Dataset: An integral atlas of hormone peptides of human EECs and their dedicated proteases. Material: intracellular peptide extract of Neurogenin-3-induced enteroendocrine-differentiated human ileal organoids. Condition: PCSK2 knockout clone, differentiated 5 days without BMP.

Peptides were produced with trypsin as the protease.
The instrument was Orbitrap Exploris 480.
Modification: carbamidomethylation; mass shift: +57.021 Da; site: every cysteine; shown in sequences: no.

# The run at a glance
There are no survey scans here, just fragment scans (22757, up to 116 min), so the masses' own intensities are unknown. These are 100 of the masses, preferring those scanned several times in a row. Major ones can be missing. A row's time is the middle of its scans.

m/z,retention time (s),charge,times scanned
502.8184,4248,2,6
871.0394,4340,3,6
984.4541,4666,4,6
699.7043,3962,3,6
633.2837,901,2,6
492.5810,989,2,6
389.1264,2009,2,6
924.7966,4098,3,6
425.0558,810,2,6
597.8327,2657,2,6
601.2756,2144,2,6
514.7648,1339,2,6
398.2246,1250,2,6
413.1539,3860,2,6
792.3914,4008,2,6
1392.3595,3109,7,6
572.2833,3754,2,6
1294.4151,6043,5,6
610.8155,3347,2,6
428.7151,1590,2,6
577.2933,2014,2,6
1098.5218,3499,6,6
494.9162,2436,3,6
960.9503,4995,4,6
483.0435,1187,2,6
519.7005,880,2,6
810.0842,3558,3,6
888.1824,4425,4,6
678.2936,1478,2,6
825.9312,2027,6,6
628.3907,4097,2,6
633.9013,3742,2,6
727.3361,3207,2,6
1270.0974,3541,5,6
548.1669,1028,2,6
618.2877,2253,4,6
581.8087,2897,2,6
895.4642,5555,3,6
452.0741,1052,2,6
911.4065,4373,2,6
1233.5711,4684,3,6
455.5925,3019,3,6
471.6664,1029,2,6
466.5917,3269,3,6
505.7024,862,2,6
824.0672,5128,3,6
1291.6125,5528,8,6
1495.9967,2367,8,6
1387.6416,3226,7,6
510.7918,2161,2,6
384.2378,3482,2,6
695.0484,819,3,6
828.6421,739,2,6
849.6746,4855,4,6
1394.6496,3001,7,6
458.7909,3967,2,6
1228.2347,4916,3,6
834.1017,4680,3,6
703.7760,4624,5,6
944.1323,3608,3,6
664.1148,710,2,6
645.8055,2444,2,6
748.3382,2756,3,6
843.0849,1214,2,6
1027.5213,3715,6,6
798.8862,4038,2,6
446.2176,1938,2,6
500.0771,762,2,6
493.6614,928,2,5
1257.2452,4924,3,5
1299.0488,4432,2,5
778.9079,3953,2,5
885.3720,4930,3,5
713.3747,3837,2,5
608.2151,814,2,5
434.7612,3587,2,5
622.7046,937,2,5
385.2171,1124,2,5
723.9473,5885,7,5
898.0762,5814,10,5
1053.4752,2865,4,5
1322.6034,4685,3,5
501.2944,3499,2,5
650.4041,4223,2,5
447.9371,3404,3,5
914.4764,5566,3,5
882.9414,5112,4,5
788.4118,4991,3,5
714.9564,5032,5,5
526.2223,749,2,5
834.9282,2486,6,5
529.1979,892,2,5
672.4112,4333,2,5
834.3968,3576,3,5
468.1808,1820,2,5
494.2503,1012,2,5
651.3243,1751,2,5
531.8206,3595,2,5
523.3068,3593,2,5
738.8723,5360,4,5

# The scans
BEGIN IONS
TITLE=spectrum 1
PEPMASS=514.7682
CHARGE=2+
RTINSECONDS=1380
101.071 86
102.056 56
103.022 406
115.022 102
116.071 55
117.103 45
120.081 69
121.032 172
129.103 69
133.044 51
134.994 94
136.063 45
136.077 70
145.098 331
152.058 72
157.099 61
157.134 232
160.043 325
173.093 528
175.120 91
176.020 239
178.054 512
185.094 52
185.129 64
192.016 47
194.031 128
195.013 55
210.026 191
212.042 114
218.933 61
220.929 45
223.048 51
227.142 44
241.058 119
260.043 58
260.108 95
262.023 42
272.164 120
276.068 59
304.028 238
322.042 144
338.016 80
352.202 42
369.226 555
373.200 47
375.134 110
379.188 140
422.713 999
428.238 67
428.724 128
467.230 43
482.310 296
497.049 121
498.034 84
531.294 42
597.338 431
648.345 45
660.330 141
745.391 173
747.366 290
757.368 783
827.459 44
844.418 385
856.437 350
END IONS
Candidate sequences:
1) TAVCDIPPR | 99%
Assigned peaks:
m/z 175.120: y(1) +R
m/z 369.226: y(3) +PP
m/z 482.310: y(4) +I
m/z 597.338: y(5) +D
m/z 379.188: y(6)++ +C
m/z 856.437: y(7) +V
m/z 428.724: y(7)++
m/z 173.093: b(2) +TA
m/z 272.164: b(3) +V
m/z 352.202: y(3)-NH3
m/z 145.098: a(2)
m/z 375.134: internal VCD
m/z 133.044: immonium C(cam)

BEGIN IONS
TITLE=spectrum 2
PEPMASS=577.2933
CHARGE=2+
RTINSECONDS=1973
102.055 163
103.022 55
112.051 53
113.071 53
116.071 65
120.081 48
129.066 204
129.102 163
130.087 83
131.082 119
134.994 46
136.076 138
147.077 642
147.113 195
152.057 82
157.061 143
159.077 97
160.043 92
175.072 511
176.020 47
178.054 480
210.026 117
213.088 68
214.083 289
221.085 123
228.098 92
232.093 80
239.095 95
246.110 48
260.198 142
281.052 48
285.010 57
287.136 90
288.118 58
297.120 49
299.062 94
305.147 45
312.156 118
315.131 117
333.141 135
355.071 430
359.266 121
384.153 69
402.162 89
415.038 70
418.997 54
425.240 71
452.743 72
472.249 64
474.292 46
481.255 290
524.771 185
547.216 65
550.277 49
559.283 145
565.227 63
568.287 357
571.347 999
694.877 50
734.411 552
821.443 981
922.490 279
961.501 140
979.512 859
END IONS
Candidate sequences:
1) SSGTSYPDVLK | 99%
Assigned peaks:
m/z 147.113: y(1) +K
m/z 260.198: y(2) +L
m/z 359.266: y(3) +V
m/z 474.292: y(4) +D
m/z 571.347: y(5) +P
m/z 734.411: y(6) +Y
m/z 821.443: y(7) +S
m/z 922.490: y(8) +T
m/z 979.512: y(9) +G
m/z 175.072: b(2) +SS
m/z 232.093: b(3) +G
m/z 333.141: b(4) +T
m/z 129.102: y(1)-H2O
m/z 130.087: y(1)-NH3
m/z 452.743: y(8)-H2O++
m/z 961.501: y(9)-H2O
m/z 481.255: y(9)-H2O++
m/z 524.771: y(10)-H2O++
m/z 157.061: b(2)-H2O
m/z 214.083: b(3)-H2O
m/z 315.131: b(4)-H2O
m/z 402.162: b(5)-H2O
m/z 565.227: b(6)-H2O
m/z 147.077: a(2)
m/z 305.147: a(4)
m/z 568.287: precursor-H2O++
m/z 131.082: internal GT-CO
m/z 159.077: internal GT
m/z 213.088: internal PD
m/z 228.098: internal SGT-H2O
m/z 246.110: internal SGT
m/z 312.156: internal PDV
m/z 425.240: internal PDVL
m/z 136.076: immonium Y

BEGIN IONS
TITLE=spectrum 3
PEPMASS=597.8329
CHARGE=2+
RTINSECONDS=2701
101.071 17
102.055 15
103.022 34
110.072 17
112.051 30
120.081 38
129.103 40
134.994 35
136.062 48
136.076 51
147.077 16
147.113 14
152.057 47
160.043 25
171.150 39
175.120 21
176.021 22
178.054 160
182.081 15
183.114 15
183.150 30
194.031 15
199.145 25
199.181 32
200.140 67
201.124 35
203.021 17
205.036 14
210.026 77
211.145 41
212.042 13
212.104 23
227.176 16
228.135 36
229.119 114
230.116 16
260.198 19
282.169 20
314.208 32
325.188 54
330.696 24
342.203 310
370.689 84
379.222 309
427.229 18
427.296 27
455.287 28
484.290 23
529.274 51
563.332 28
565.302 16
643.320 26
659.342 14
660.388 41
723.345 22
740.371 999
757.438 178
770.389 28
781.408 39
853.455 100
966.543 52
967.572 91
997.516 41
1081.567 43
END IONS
Candidate sequences:
1) IDIIPNPQER | 99%
Assigned peaks:
m/z 175.120: y(1) +R
m/z 529.274: y(4) +PQE
m/z 643.320: y(5) +N
m/z 740.371: y(6) +P
m/z 370.689: y(6)++
m/z 853.455: y(7) +I
m/z 427.229: y(7)++
m/z 966.543: y(8) +I
m/z 1081.567: y(9) +D
m/z 229.119: b(2) +ID
m/z 342.203: b(3) +I
m/z 455.287: b(4) +I
m/z 723.345: y(6)-NH3
m/z 201.124: a(2)
m/z 314.208: a(3)
m/z 427.296: a(4)
m/z 183.150: internal IP-CO
m/z 199.181: internal II-CO
m/z 211.145: internal IP
m/z 212.104: internal PN
m/z 227.176: internal II
m/z 325.188: internal IPN
m/z 101.071: immonium Q
m/z 102.055: immonium E

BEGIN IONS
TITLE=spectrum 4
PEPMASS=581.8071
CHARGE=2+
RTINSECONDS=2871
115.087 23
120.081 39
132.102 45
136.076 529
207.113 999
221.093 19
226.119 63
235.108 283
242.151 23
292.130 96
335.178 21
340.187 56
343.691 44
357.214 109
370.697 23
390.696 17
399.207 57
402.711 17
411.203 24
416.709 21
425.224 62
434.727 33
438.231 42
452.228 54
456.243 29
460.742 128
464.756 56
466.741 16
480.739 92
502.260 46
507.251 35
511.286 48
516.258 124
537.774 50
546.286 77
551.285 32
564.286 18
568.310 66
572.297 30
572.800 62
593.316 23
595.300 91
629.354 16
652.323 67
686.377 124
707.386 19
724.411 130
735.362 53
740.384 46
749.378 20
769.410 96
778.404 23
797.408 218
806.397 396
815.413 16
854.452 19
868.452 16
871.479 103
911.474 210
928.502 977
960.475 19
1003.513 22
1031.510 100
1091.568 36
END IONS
Candidate sequences:
1) AYGFRGPGPQL | 99%
Assigned peaks:
m/z 132.102: y(1) +L
m/z 357.214: y(3) +PQ
m/z 511.286: y(5) +PG
m/z 568.310: y(6) +G
m/z 724.411: y(7) +R
m/z 871.479: y(8) +F
m/z 928.502: y(9) +G
m/z 464.756: y(9)++
m/z 1091.568: y(10) +Y
m/z 546.286: y(10)++
m/z 235.108: b(2) +AY
m/z 292.130: b(3) +G
m/z 595.300: b(5) +FR
m/z 652.323: b(6) +G
m/z 749.378: b(7) +P
m/z 806.397: b(8) +G
m/z 452.228: b(9)++ +P
m/z 1031.510: b(10) +Q
m/z 516.258: b(10)++
m/z 242.151: y(2)-H2O
m/z 340.187: y(3)-NH3
m/z 551.285: y(6)-NH3
m/z 707.386: y(7)-NH3
m/z 854.452: y(8)-NH3
m/z 911.474: y(9)-NH3
m/z 456.243: y(9)-NH3++
m/z 537.774: y(10)-NH3++
m/z 507.251: b(10)-H2O++
m/z 207.113: a(2)
m/z 778.404: a(8)
m/z 1003.513: a(10)
m/z 572.800: precursor-H2O++
m/z 221.093: internal YG
m/z 226.119: internal PQ
m/z 120.081: immonium F
m/z 136.076: immonium Y

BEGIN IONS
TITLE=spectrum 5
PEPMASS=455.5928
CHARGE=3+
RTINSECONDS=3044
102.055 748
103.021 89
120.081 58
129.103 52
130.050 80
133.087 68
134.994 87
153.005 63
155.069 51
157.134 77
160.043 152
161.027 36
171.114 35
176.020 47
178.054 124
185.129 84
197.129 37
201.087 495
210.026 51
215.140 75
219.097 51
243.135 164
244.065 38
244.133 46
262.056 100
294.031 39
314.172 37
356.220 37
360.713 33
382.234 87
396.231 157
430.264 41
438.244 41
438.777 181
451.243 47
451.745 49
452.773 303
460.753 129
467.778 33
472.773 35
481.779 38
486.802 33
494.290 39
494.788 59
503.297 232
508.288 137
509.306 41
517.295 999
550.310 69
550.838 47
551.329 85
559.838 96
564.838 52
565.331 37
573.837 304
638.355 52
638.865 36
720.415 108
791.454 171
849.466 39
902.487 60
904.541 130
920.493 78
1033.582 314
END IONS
Candidate sequences:
1) AGGHKVGLALELEA | 99%
Assigned peaks:
m/z 219.097: y(2) +EA
m/z 451.243: b(5)
m/z 550.310: b(6) +V
m/z 720.415: b(8) +GL
m/z 360.713: b(8)++
m/z 791.454: b(9) +A
m/z 396.231: b(9)++
m/z 904.541: b(10) +L
m/z 452.773: b(10)++
m/z 1033.582: b(11) +E
m/z 517.295: b(11)++
m/z 573.837: b(12)++ +L
m/z 638.355: b(13)++ +E
m/z 201.087: y(2)-H2O
m/z 314.172: y(3)-H2O
m/z 508.288: b(11)-H2O++
m/z 157.134: internal LA-CO
m/z 171.114: internal GL
m/z 185.129: internal LA
m/z 215.140: internal LE-CO
m/z 243.135: internal LE
m/z 356.220: internal LEL
m/z 102.055: immonium E

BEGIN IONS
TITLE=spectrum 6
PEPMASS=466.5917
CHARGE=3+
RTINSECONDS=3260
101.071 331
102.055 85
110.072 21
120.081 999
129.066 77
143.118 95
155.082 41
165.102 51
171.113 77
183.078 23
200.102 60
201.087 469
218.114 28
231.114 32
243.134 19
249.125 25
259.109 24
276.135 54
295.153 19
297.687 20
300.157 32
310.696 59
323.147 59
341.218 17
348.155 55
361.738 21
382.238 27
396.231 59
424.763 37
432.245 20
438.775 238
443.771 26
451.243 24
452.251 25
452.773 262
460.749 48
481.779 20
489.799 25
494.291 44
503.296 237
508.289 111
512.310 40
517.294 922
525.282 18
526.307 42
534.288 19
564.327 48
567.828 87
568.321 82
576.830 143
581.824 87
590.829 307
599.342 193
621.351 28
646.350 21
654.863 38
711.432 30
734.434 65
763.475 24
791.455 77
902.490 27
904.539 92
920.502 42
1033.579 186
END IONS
Candidate sequences:
1) AGGHKLGLGLEFQA | 99%
Assigned peaks:
m/z 218.114: y(2) +QA
m/z 129.066: b(2) +AG
m/z 323.147: b(4) +GH
m/z 451.243: b(5) +K
m/z 564.327: b(6) +L
m/z 621.351: b(7) +G
m/z 734.434: b(8) +L
m/z 791.455: b(9) +G
m/z 396.231: b(9)++
m/z 904.539: b(10) +L
m/z 452.773: b(10)++
m/z 1033.579: b(11) +E
m/z 517.294: b(11)++
m/z 590.829: b(12)++ +F
m/z 654.863: b(13)++ +Q
m/z 200.102: y(2)-H2O
m/z 201.087: y(2)-NH3
m/z 348.155: y(3)-NH3
m/z 443.771: b(10)-H2O++
m/z 508.289: b(11)-H2O++
m/z 581.824: b(12)-H2O++
m/z 646.350: b(13)-NH3++
m/z 101.071: a(2)
m/z 295.153: a(4)
m/z 143.118: internal LG-CO
m/z 171.113: internal LG
m/z 243.134: internal LE
m/z 276.135: internal FQ
m/z 300.157: internal GLE
m/z 341.218: internal LGLG
m/z 102.055: immonium E
m/z 110.072: immonium H
m/z 120.081: immonium F

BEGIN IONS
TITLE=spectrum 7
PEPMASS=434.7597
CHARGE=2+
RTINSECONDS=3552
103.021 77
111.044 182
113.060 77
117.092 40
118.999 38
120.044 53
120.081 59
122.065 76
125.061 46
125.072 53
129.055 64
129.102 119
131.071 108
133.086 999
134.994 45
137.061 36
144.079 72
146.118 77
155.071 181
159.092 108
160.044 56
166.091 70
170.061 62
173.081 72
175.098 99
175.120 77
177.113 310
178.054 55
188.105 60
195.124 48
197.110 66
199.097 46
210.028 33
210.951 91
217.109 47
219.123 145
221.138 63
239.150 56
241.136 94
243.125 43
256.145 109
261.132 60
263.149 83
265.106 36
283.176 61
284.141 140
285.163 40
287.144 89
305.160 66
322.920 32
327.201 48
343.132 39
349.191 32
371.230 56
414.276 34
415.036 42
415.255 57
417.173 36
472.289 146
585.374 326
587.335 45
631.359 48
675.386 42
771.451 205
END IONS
Candidate sequences:
1) PWISLPR | 95%
Assigned peaks:
m/z 175.120: y(1) +R
m/z 472.289: y(4) +SLP
m/z 585.374: y(5) +I
m/z 771.451: y(6) +W
m/z 284.141: b(2) +PW
m/z 256.145: a(2)
m/z 159.092: immonium W

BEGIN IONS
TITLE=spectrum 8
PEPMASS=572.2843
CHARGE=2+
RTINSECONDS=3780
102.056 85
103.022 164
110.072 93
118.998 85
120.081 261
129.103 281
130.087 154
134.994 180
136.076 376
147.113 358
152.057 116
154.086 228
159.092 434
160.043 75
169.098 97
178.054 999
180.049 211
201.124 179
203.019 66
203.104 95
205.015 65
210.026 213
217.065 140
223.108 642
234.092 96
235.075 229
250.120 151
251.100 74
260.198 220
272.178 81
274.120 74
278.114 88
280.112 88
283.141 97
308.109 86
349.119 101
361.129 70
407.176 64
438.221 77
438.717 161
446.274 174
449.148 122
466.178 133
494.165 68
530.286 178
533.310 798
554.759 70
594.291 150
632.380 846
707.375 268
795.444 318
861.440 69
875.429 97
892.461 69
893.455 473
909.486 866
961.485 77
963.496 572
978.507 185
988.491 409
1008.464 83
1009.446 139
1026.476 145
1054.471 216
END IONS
Candidate sequences:
1) SYWLDNFAK | 99%
Assigned peaks:
m/z 147.113: y(1) +K
m/z 594.291: y(5)
m/z 707.375: y(6) +L
m/z 893.455: y(7) +W
m/z 251.100: b(2) +SY
m/z 129.103: y(1)-H2O
m/z 130.087: y(1)-NH3
m/z 201.124: y(2)-NH3
m/z 438.717: y(7)-NH3++
m/z 223.108: a(2)
m/z 120.081: immonium F
m/z 136.076: immonium Y
m/z 159.092: immonium W

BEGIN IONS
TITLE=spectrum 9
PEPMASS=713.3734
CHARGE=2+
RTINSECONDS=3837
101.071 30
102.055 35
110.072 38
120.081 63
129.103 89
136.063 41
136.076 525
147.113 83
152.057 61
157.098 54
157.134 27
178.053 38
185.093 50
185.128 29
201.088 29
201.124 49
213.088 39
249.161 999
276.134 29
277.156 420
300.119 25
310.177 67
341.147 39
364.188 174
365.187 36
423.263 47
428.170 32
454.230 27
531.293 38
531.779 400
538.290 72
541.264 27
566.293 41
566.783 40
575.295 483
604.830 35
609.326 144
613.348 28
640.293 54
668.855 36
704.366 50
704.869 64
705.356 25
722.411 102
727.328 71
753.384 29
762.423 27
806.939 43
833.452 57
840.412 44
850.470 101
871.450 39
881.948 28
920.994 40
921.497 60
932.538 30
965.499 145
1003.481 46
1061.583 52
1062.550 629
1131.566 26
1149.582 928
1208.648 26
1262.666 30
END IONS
Candidate sequences:
1) YISPDQLADLYK | 99%
Assigned peaks:
m/z 147.113: y(1) +K
m/z 310.177: y(2) +Y
m/z 423.263: y(3) +L
m/z 538.290: y(4) +D
m/z 609.326: y(5) +A
m/z 722.411: y(6) +L
m/z 850.470: y(7) +Q
m/z 965.499: y(8) +D
m/z 1062.550: y(9) +P
m/z 531.779: y(9)++
m/z 1149.582: y(10) +S
m/z 575.295: y(10)++
m/z 1262.666: y(11) +I
m/z 277.156: b(2) +YI
m/z 364.188: b(3) +S
m/z 1003.481: b(9)
m/z 129.103: y(1)-H2O
m/z 1131.566: y(10)-H2O
m/z 566.293: y(10)-H2O++
m/z 566.783: y(10)-NH3++
m/z 249.161: a(2)
m/z 704.366: precursor-H2O++
m/z 157.098: internal SP-CO
m/z 157.134: internal LA-CO
m/z 185.093: internal SP
m/z 185.128: internal LA
m/z 201.124: internal IS
m/z 213.088: internal PD
m/z 300.119: internal SPD
m/z 341.147: internal PDQ
m/z 454.230: internal PDQL
m/z 640.293: internal PDQLAD
m/z 101.071: immonium Q
m/z 136.076: immonium Y
m/z 704.869: precursor-H2O++ M+1

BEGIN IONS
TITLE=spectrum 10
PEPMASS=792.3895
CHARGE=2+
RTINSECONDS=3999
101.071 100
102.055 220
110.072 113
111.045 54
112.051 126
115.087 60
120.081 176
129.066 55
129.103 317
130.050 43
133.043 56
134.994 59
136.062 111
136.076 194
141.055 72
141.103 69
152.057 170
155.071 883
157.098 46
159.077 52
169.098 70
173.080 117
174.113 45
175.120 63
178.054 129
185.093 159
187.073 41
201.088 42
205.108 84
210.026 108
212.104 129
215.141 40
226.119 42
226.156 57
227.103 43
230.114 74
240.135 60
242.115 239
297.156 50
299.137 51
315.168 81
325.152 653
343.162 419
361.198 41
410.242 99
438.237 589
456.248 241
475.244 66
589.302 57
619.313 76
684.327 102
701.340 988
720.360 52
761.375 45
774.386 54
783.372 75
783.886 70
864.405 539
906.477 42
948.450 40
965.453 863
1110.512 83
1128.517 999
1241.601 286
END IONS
Candidate sequences:
1) (+42.01)-AAGTLYTYPENWR | 99%
Assigned peaks:
m/z 175.120: y(1) +R
m/z 361.198: y(2) +W
m/z 475.244: y(3) +N
m/z 701.340: y(5) +PE
m/z 864.405: y(6) +Y
m/z 965.453: y(7) +T
m/z 1128.517: y(8) +Y
m/z 1241.601: y(9) +L
m/z 185.093: b(2) +(+42.01)-AA
m/z 242.115: b(3) +G
m/z 343.162: b(4) +T
m/z 456.248: b(5) +L
m/z 619.313: b(6) +Y
m/z 720.360: b(7) +T
m/z 1110.512: y(8)-H2O
m/z 325.152: b(4)-H2O
m/z 438.237: b(5)-H2O
m/z 157.098: a(2)
m/z 315.168: a(4)
m/z 783.372: precursor-H2O++
m/z 101.071: internal AG-CO
m/z 129.066: internal AG
m/z 159.077: internal GT
m/z 212.104: internal AGT-H2O
m/z 215.141: internal TL
m/z 227.103: internal PE
m/z 230.114: internal AGT
m/z 102.055: immonium E
m/z 136.076: immonium Y

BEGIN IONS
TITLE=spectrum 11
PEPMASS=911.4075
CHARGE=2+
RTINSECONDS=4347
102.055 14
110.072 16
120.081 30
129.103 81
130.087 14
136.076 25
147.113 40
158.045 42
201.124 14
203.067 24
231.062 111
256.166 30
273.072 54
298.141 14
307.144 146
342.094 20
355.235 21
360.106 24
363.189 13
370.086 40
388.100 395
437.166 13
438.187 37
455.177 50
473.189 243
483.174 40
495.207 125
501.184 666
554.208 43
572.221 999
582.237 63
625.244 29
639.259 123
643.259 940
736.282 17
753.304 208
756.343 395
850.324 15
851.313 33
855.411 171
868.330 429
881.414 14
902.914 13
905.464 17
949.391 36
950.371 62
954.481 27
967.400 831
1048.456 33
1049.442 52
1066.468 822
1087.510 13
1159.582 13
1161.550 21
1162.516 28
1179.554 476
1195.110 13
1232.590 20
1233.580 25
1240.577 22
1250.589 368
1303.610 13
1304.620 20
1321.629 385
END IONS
Candidate sequences:
1) (+42.01)-DDDIAALVVDNGSGMCK | 99%
Assigned peaks:
m/z 147.113: y(1) +K
m/z 307.144: y(2) +C
m/z 438.187: y(3) +M
m/z 495.207: y(4) +G
m/z 582.237: y(5) +S
m/z 639.259: y(6) +G
m/z 753.304: y(7) +N
m/z 868.330: y(8) +D
m/z 967.400: y(9) +V
m/z 1066.468: y(10) +V
m/z 1179.554: y(11) +L
m/z 1250.589: y(12) +A
m/z 1321.629: y(13) +A
m/z 158.045: b(1) +(+42.01)-D
m/z 273.072: b(2) +D
m/z 388.100: b(3) +D
m/z 501.184: b(4) +I
m/z 572.221: b(5) +A
m/z 643.259: b(6) +A
m/z 756.343: b(7) +L
m/z 855.411: b(8) +V
m/z 954.481: b(9) +V
m/z 1240.577: b(12) +DNG
m/z 129.103: y(1)-H2O
m/z 130.087: y(1)-NH3
m/z 736.282: y(7)-NH3
m/z 850.324: y(8)-H2O
m/z 949.391: y(9)-H2O
m/z 950.371: y(9)-NH3
m/z 1048.456: y(10)-H2O
m/z 1049.442: y(10)-NH3
m/z 1161.550: y(11)-H2O
m/z 1162.516: y(11)-NH3
m/z 1232.590: y(12)-H2O
m/z 1303.610: y(13)-H2O
m/z 370.086: b(3)-H2O
m/z 483.174: b(4)-H2O
m/z 554.208: b(5)-H2O
m/z 625.244: b(6)-H2O
m/z 360.106: a(3)
m/z 473.189: a(4)
m/z 203.067: internal DD-CO
m/z 231.062: internal DD
m/z 256.166: internal IAA
m/z 355.235: internal AALV
m/z 1304.620: y(13)-H2O M+1

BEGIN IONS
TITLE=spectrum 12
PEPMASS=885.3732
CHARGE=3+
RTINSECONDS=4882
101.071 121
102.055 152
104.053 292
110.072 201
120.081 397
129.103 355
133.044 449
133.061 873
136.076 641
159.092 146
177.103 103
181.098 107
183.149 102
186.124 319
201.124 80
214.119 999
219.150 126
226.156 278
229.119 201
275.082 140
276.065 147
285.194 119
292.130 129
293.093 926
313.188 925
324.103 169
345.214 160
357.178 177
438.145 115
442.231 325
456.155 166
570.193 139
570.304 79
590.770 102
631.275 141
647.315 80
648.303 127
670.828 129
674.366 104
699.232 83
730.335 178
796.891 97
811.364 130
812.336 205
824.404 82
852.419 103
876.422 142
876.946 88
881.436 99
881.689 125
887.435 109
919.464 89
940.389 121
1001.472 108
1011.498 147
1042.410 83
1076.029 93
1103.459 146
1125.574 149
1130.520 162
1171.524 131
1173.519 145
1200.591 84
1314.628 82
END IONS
Candidate sequences:
1) (+43.01)-GIVEQCCTSICSLYQLENYCN | 85%
Assigned peaks:
m/z 133.061: y(1) +N
m/z 293.093: y(2) +C
m/z 456.155: y(3) +Y
m/z 570.193: y(4) +N
m/z 699.232: y(5) +E
m/z 812.336: y(6) +L
m/z 940.389: y(7) +Q
m/z 1103.459: y(8) +Y
m/z 214.119: b(2) +(+43.01)-GI
m/z 313.188: b(3) +V
m/z 442.231: b(4) +E
m/z 275.082: y(2)-H2O
m/z 276.065: y(2)-NH3
m/z 438.145: y(3)-H2O
m/z 1173.519: b(10)-H2O
m/z 186.124: a(2)
m/z 285.194: a(3)
m/z 201.124: internal SI
m/z 229.119: internal VE
m/z 292.130: internal YQ
m/z 324.103: internal YC
m/z 357.178: internal VEQ
m/z 101.071: immonium Q
m/z 102.055: immonium E
m/z 133.044: immonium C(cam)
m/z 136.076: immonium Y

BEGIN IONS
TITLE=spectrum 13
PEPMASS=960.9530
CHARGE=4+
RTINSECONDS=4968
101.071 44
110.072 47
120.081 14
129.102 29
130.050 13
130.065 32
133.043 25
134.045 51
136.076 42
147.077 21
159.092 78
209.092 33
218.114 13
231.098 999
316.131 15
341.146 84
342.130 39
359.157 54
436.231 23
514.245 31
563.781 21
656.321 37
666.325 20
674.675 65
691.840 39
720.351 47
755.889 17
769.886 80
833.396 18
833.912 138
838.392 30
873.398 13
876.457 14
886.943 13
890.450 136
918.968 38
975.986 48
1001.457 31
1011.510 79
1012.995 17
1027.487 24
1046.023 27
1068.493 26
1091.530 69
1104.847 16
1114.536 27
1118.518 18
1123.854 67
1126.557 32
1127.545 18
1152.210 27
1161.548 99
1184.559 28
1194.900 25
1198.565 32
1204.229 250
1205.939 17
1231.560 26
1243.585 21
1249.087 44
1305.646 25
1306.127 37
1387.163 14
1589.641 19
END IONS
Candidate sequences:
1) MRECISIHVGQAGVQIGNACWELYCLEHGIQPD | 99%
Assigned peaks:
m/z 134.045: y(1) +D
m/z 231.098: y(2) +P
m/z 359.157: y(3) +Q
m/z 666.325: y(6) +HGI
m/z 1068.493: y(9) +CLE
m/z 1231.560: y(10) +Y
m/z 1027.487: b(8)
m/z 514.245: b(8)++
m/z 1126.557: b(9) +V
m/z 563.781: b(9)++
m/z 656.321: b(11)++ +GQ
m/z 691.840: b(12)++ +A
m/z 720.351: b(13)++ +G
m/z 769.886: b(14)++ +V
m/z 833.912: b(15)++ +Q
m/z 890.450: b(16)++ +I
m/z 918.968: b(17)++ +G
m/z 975.986: b(18)++ +N
m/z 1011.510: b(19)++ +A
m/z 674.675: b(19)+++
m/z 1091.530: b(20)++ +C
m/z 1184.559: b(21)++ +W
m/z 1249.087: b(22)++ +E
m/z 1305.646: b(23)++ +L
m/z 1387.163: b(24)++ +Y
m/z 1104.847: b(28)+++
m/z 1123.854: b(29)+++ +G
m/z 1161.548: b(30)+++ +I
m/z 1204.229: b(31)+++ +Q
m/z 341.146: y(3)-H2O
m/z 342.130: y(3)-NH3
m/z 873.398: b(7)-NH3
m/z 316.131: internal WE
m/z 436.231: internal HGIQ
m/z 101.071: immonium Q
m/z 110.072: immonium H
m/z 133.043: immonium C(cam)
m/z 136.076: immonium Y
m/z 159.092: immonium W

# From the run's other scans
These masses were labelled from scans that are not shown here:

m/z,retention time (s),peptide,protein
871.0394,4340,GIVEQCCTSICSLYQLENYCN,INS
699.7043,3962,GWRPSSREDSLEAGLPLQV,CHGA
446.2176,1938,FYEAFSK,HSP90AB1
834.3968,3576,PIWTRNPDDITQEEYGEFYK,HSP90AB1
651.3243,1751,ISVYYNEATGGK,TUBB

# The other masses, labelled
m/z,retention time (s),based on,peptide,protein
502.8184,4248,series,"likely an ethoxylated polymer, one of a series with steps of C2H4O",-
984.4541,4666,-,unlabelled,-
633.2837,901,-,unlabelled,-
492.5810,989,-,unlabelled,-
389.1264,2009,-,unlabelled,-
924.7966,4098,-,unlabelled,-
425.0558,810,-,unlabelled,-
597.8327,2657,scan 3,IDIIPNPQER,HSP90AB1 (or a close relative)
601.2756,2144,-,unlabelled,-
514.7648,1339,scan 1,TAVCDIPPR,TUBB (or a close relative)
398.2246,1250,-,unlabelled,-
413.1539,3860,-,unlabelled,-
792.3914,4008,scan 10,(+42.01)-AAGTLYTYPENWR,EEF1G
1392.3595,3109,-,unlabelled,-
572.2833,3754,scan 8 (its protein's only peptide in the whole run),SYWLDNFAK,SLC25A24 (rests on one peptide)
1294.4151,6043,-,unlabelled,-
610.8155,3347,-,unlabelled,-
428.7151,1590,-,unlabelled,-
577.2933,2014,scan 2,SSGTSYPDVLK,"PRSS1 of Bos taurus, a contaminant"
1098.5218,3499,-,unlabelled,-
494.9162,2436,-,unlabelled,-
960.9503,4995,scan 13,MRECISIHVGQAGVQIGNACWELYCLEHGIQPD,TUBA1B (or a close relative)
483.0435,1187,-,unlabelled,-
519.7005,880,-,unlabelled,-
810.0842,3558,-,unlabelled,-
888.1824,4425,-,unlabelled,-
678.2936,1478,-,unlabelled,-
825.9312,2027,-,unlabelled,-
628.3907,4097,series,"likely an ethoxylated polymer, one of a series with steps of C2H4O",-
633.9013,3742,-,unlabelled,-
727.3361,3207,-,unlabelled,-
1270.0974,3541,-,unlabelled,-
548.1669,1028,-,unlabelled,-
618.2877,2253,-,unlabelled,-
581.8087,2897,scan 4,AYGFRGPGPQL,CHGA
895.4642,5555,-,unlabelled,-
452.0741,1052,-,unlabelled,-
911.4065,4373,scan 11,(+42.01)-DDDIAALVVDNGSGMCK,ACTB
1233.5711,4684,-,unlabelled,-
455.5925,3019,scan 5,AGGHKVGLALELEA,VDAC2
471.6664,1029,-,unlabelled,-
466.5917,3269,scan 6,AGGHKLGLGLEFQA,VDAC1
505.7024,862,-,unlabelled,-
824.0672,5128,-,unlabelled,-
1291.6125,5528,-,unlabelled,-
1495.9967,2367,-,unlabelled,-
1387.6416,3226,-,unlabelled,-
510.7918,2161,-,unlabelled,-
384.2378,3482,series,"likely an ethoxylated polymer, one of a series with steps of C2H4O",-
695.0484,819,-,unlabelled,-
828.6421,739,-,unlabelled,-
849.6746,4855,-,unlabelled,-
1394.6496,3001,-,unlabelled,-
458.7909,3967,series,"likely an ethoxylated polymer, one of a series with steps of C2H4O",-
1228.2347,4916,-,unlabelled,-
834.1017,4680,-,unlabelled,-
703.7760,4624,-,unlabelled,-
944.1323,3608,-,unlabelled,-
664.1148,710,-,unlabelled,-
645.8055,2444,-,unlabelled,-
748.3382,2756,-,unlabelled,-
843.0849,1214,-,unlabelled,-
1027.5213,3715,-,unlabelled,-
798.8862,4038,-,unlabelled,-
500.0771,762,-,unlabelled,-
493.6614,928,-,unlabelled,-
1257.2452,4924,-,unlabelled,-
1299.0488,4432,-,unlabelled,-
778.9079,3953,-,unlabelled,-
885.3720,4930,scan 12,(+43.01)-GIVEQCCTSICSLYQLENYCN,INS
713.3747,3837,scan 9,YISPDQLADLYK,ENO1
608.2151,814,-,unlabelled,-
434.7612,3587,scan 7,PWISLPR,RPS4X (or a close relative)
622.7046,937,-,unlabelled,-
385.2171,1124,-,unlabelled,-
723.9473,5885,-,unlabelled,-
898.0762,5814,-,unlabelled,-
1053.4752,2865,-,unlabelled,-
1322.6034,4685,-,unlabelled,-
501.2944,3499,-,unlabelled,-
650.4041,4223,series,"likely an ethoxylated polymer, one of a series with steps of C2H4O",-
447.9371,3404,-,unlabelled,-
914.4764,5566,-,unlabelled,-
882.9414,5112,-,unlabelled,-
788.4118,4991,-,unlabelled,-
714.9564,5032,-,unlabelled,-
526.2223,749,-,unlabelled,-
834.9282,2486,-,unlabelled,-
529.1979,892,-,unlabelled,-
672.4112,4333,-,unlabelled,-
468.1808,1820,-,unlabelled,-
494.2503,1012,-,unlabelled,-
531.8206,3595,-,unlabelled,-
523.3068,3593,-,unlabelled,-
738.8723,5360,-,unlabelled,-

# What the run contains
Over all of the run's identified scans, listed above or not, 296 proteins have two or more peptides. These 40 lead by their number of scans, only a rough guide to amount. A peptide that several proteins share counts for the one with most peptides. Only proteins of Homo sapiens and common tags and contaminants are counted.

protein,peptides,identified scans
"Heat shock protein HSP 90-beta (HSP90AB1, P08238)",47,146
"Chromogranin-A (CHGA, P10645)",47,117
"Actin, cytoplasmic 2 (ACTG1, P63261)",37,105
"Serine protease 1 (PRSS1, P00760, Bos taurus), a common contaminant",16,66
"Elongation factor 1-alpha 1 (EEF1A1, P68104) (or a close relative)",22,64
"Tubulin beta chain (TUBB, P07437)",20,64
"Tubulin alpha-1B chain (TUBA1B, P68363) (or a close relative)",25,62
"Keratin, type II cytoskeletal 8 (KRT8, P05787)",32,50
"Alpha-enolase (ENO1, P06733)",28,50
"Pyruvate kinase PKM (PKM, P14618)",26,48
"Heat shock cognate 71 kDa protein (HSPA8, P11142)",23,48
"Glyceraldehyde-3-phosphate dehydrogenase (GAPDH, P04406)",21,46
"Alpha-actinin-1 (ACTN1, P12814)",26,41
"Elongation factor 2 (EEF2, P13639)",24,41
"Insulin (INS, P01308)",11,38
"Ezrin (EZR, P15311)",21,37
"Annexin A2 (ANXA2, P07355)",20,36
"Heat shock protein HSP 90-alpha (HSP90AA1, P07900)",18,36
"Peptidyl-prolyl cis-trans isomerase A (PPIA, P62937)",12,36
"Keratin, type I cytoskeletal 18 (KRT18, P05783)",24,33
"Epidermal growth factor receptor (EGFR, P00533)",23,32
"Endoplasmin (HSP90B1, P14625)",20,30
"14-3-3 protein zeta/delta (YWHAZ, P63104)",12,28
"L-lactate dehydrogenase A chain (LDHA, P00338)",15,27
"Peroxiredoxin-1 (PRDX1, Q06830)",11,27
"Fatty acid synthase (FASN, P49327)",23,26
"60 kDa heat shock protein, mitochondrial (HSPD1, P10809)",16,24
"Keratin, type II cytoskeletal 7 (KRT7, P08729)",15,23
"Endoplasmic reticulum chaperone BiP (HSPA5, P11021)",15,22
"Phosphoglycerate kinase 1 (PGK1, P00558)",12,22
"Mucin-13 (MUC13, Q9H3R2)",10,22
"Protein disulfide-isomerase A3 (PDIA3, P30101)",15,21
"Epidermal growth factor receptor kinase substrate 8 (EPS8, Q12929)",14,21
"Elongation factor 1-gamma (EEF1G, P26641)",12,21
"Nucleoside diphosphate kinase B (NME2, P22392)",12,21
"Fructose-bisphosphate aldolase A (ALDOA, P04075)",10,20
"Glutathione S-transferase P (GSTP1, P09211)",11,19
"Macrophage migration inhibitory factor (MIF, P14174)",6,19
"Heat shock 70 kDa protein 1A (HSPA1A, P0DMV8)",13,18
"Triosephosphate isomerase (TPI1, P60174)",11,18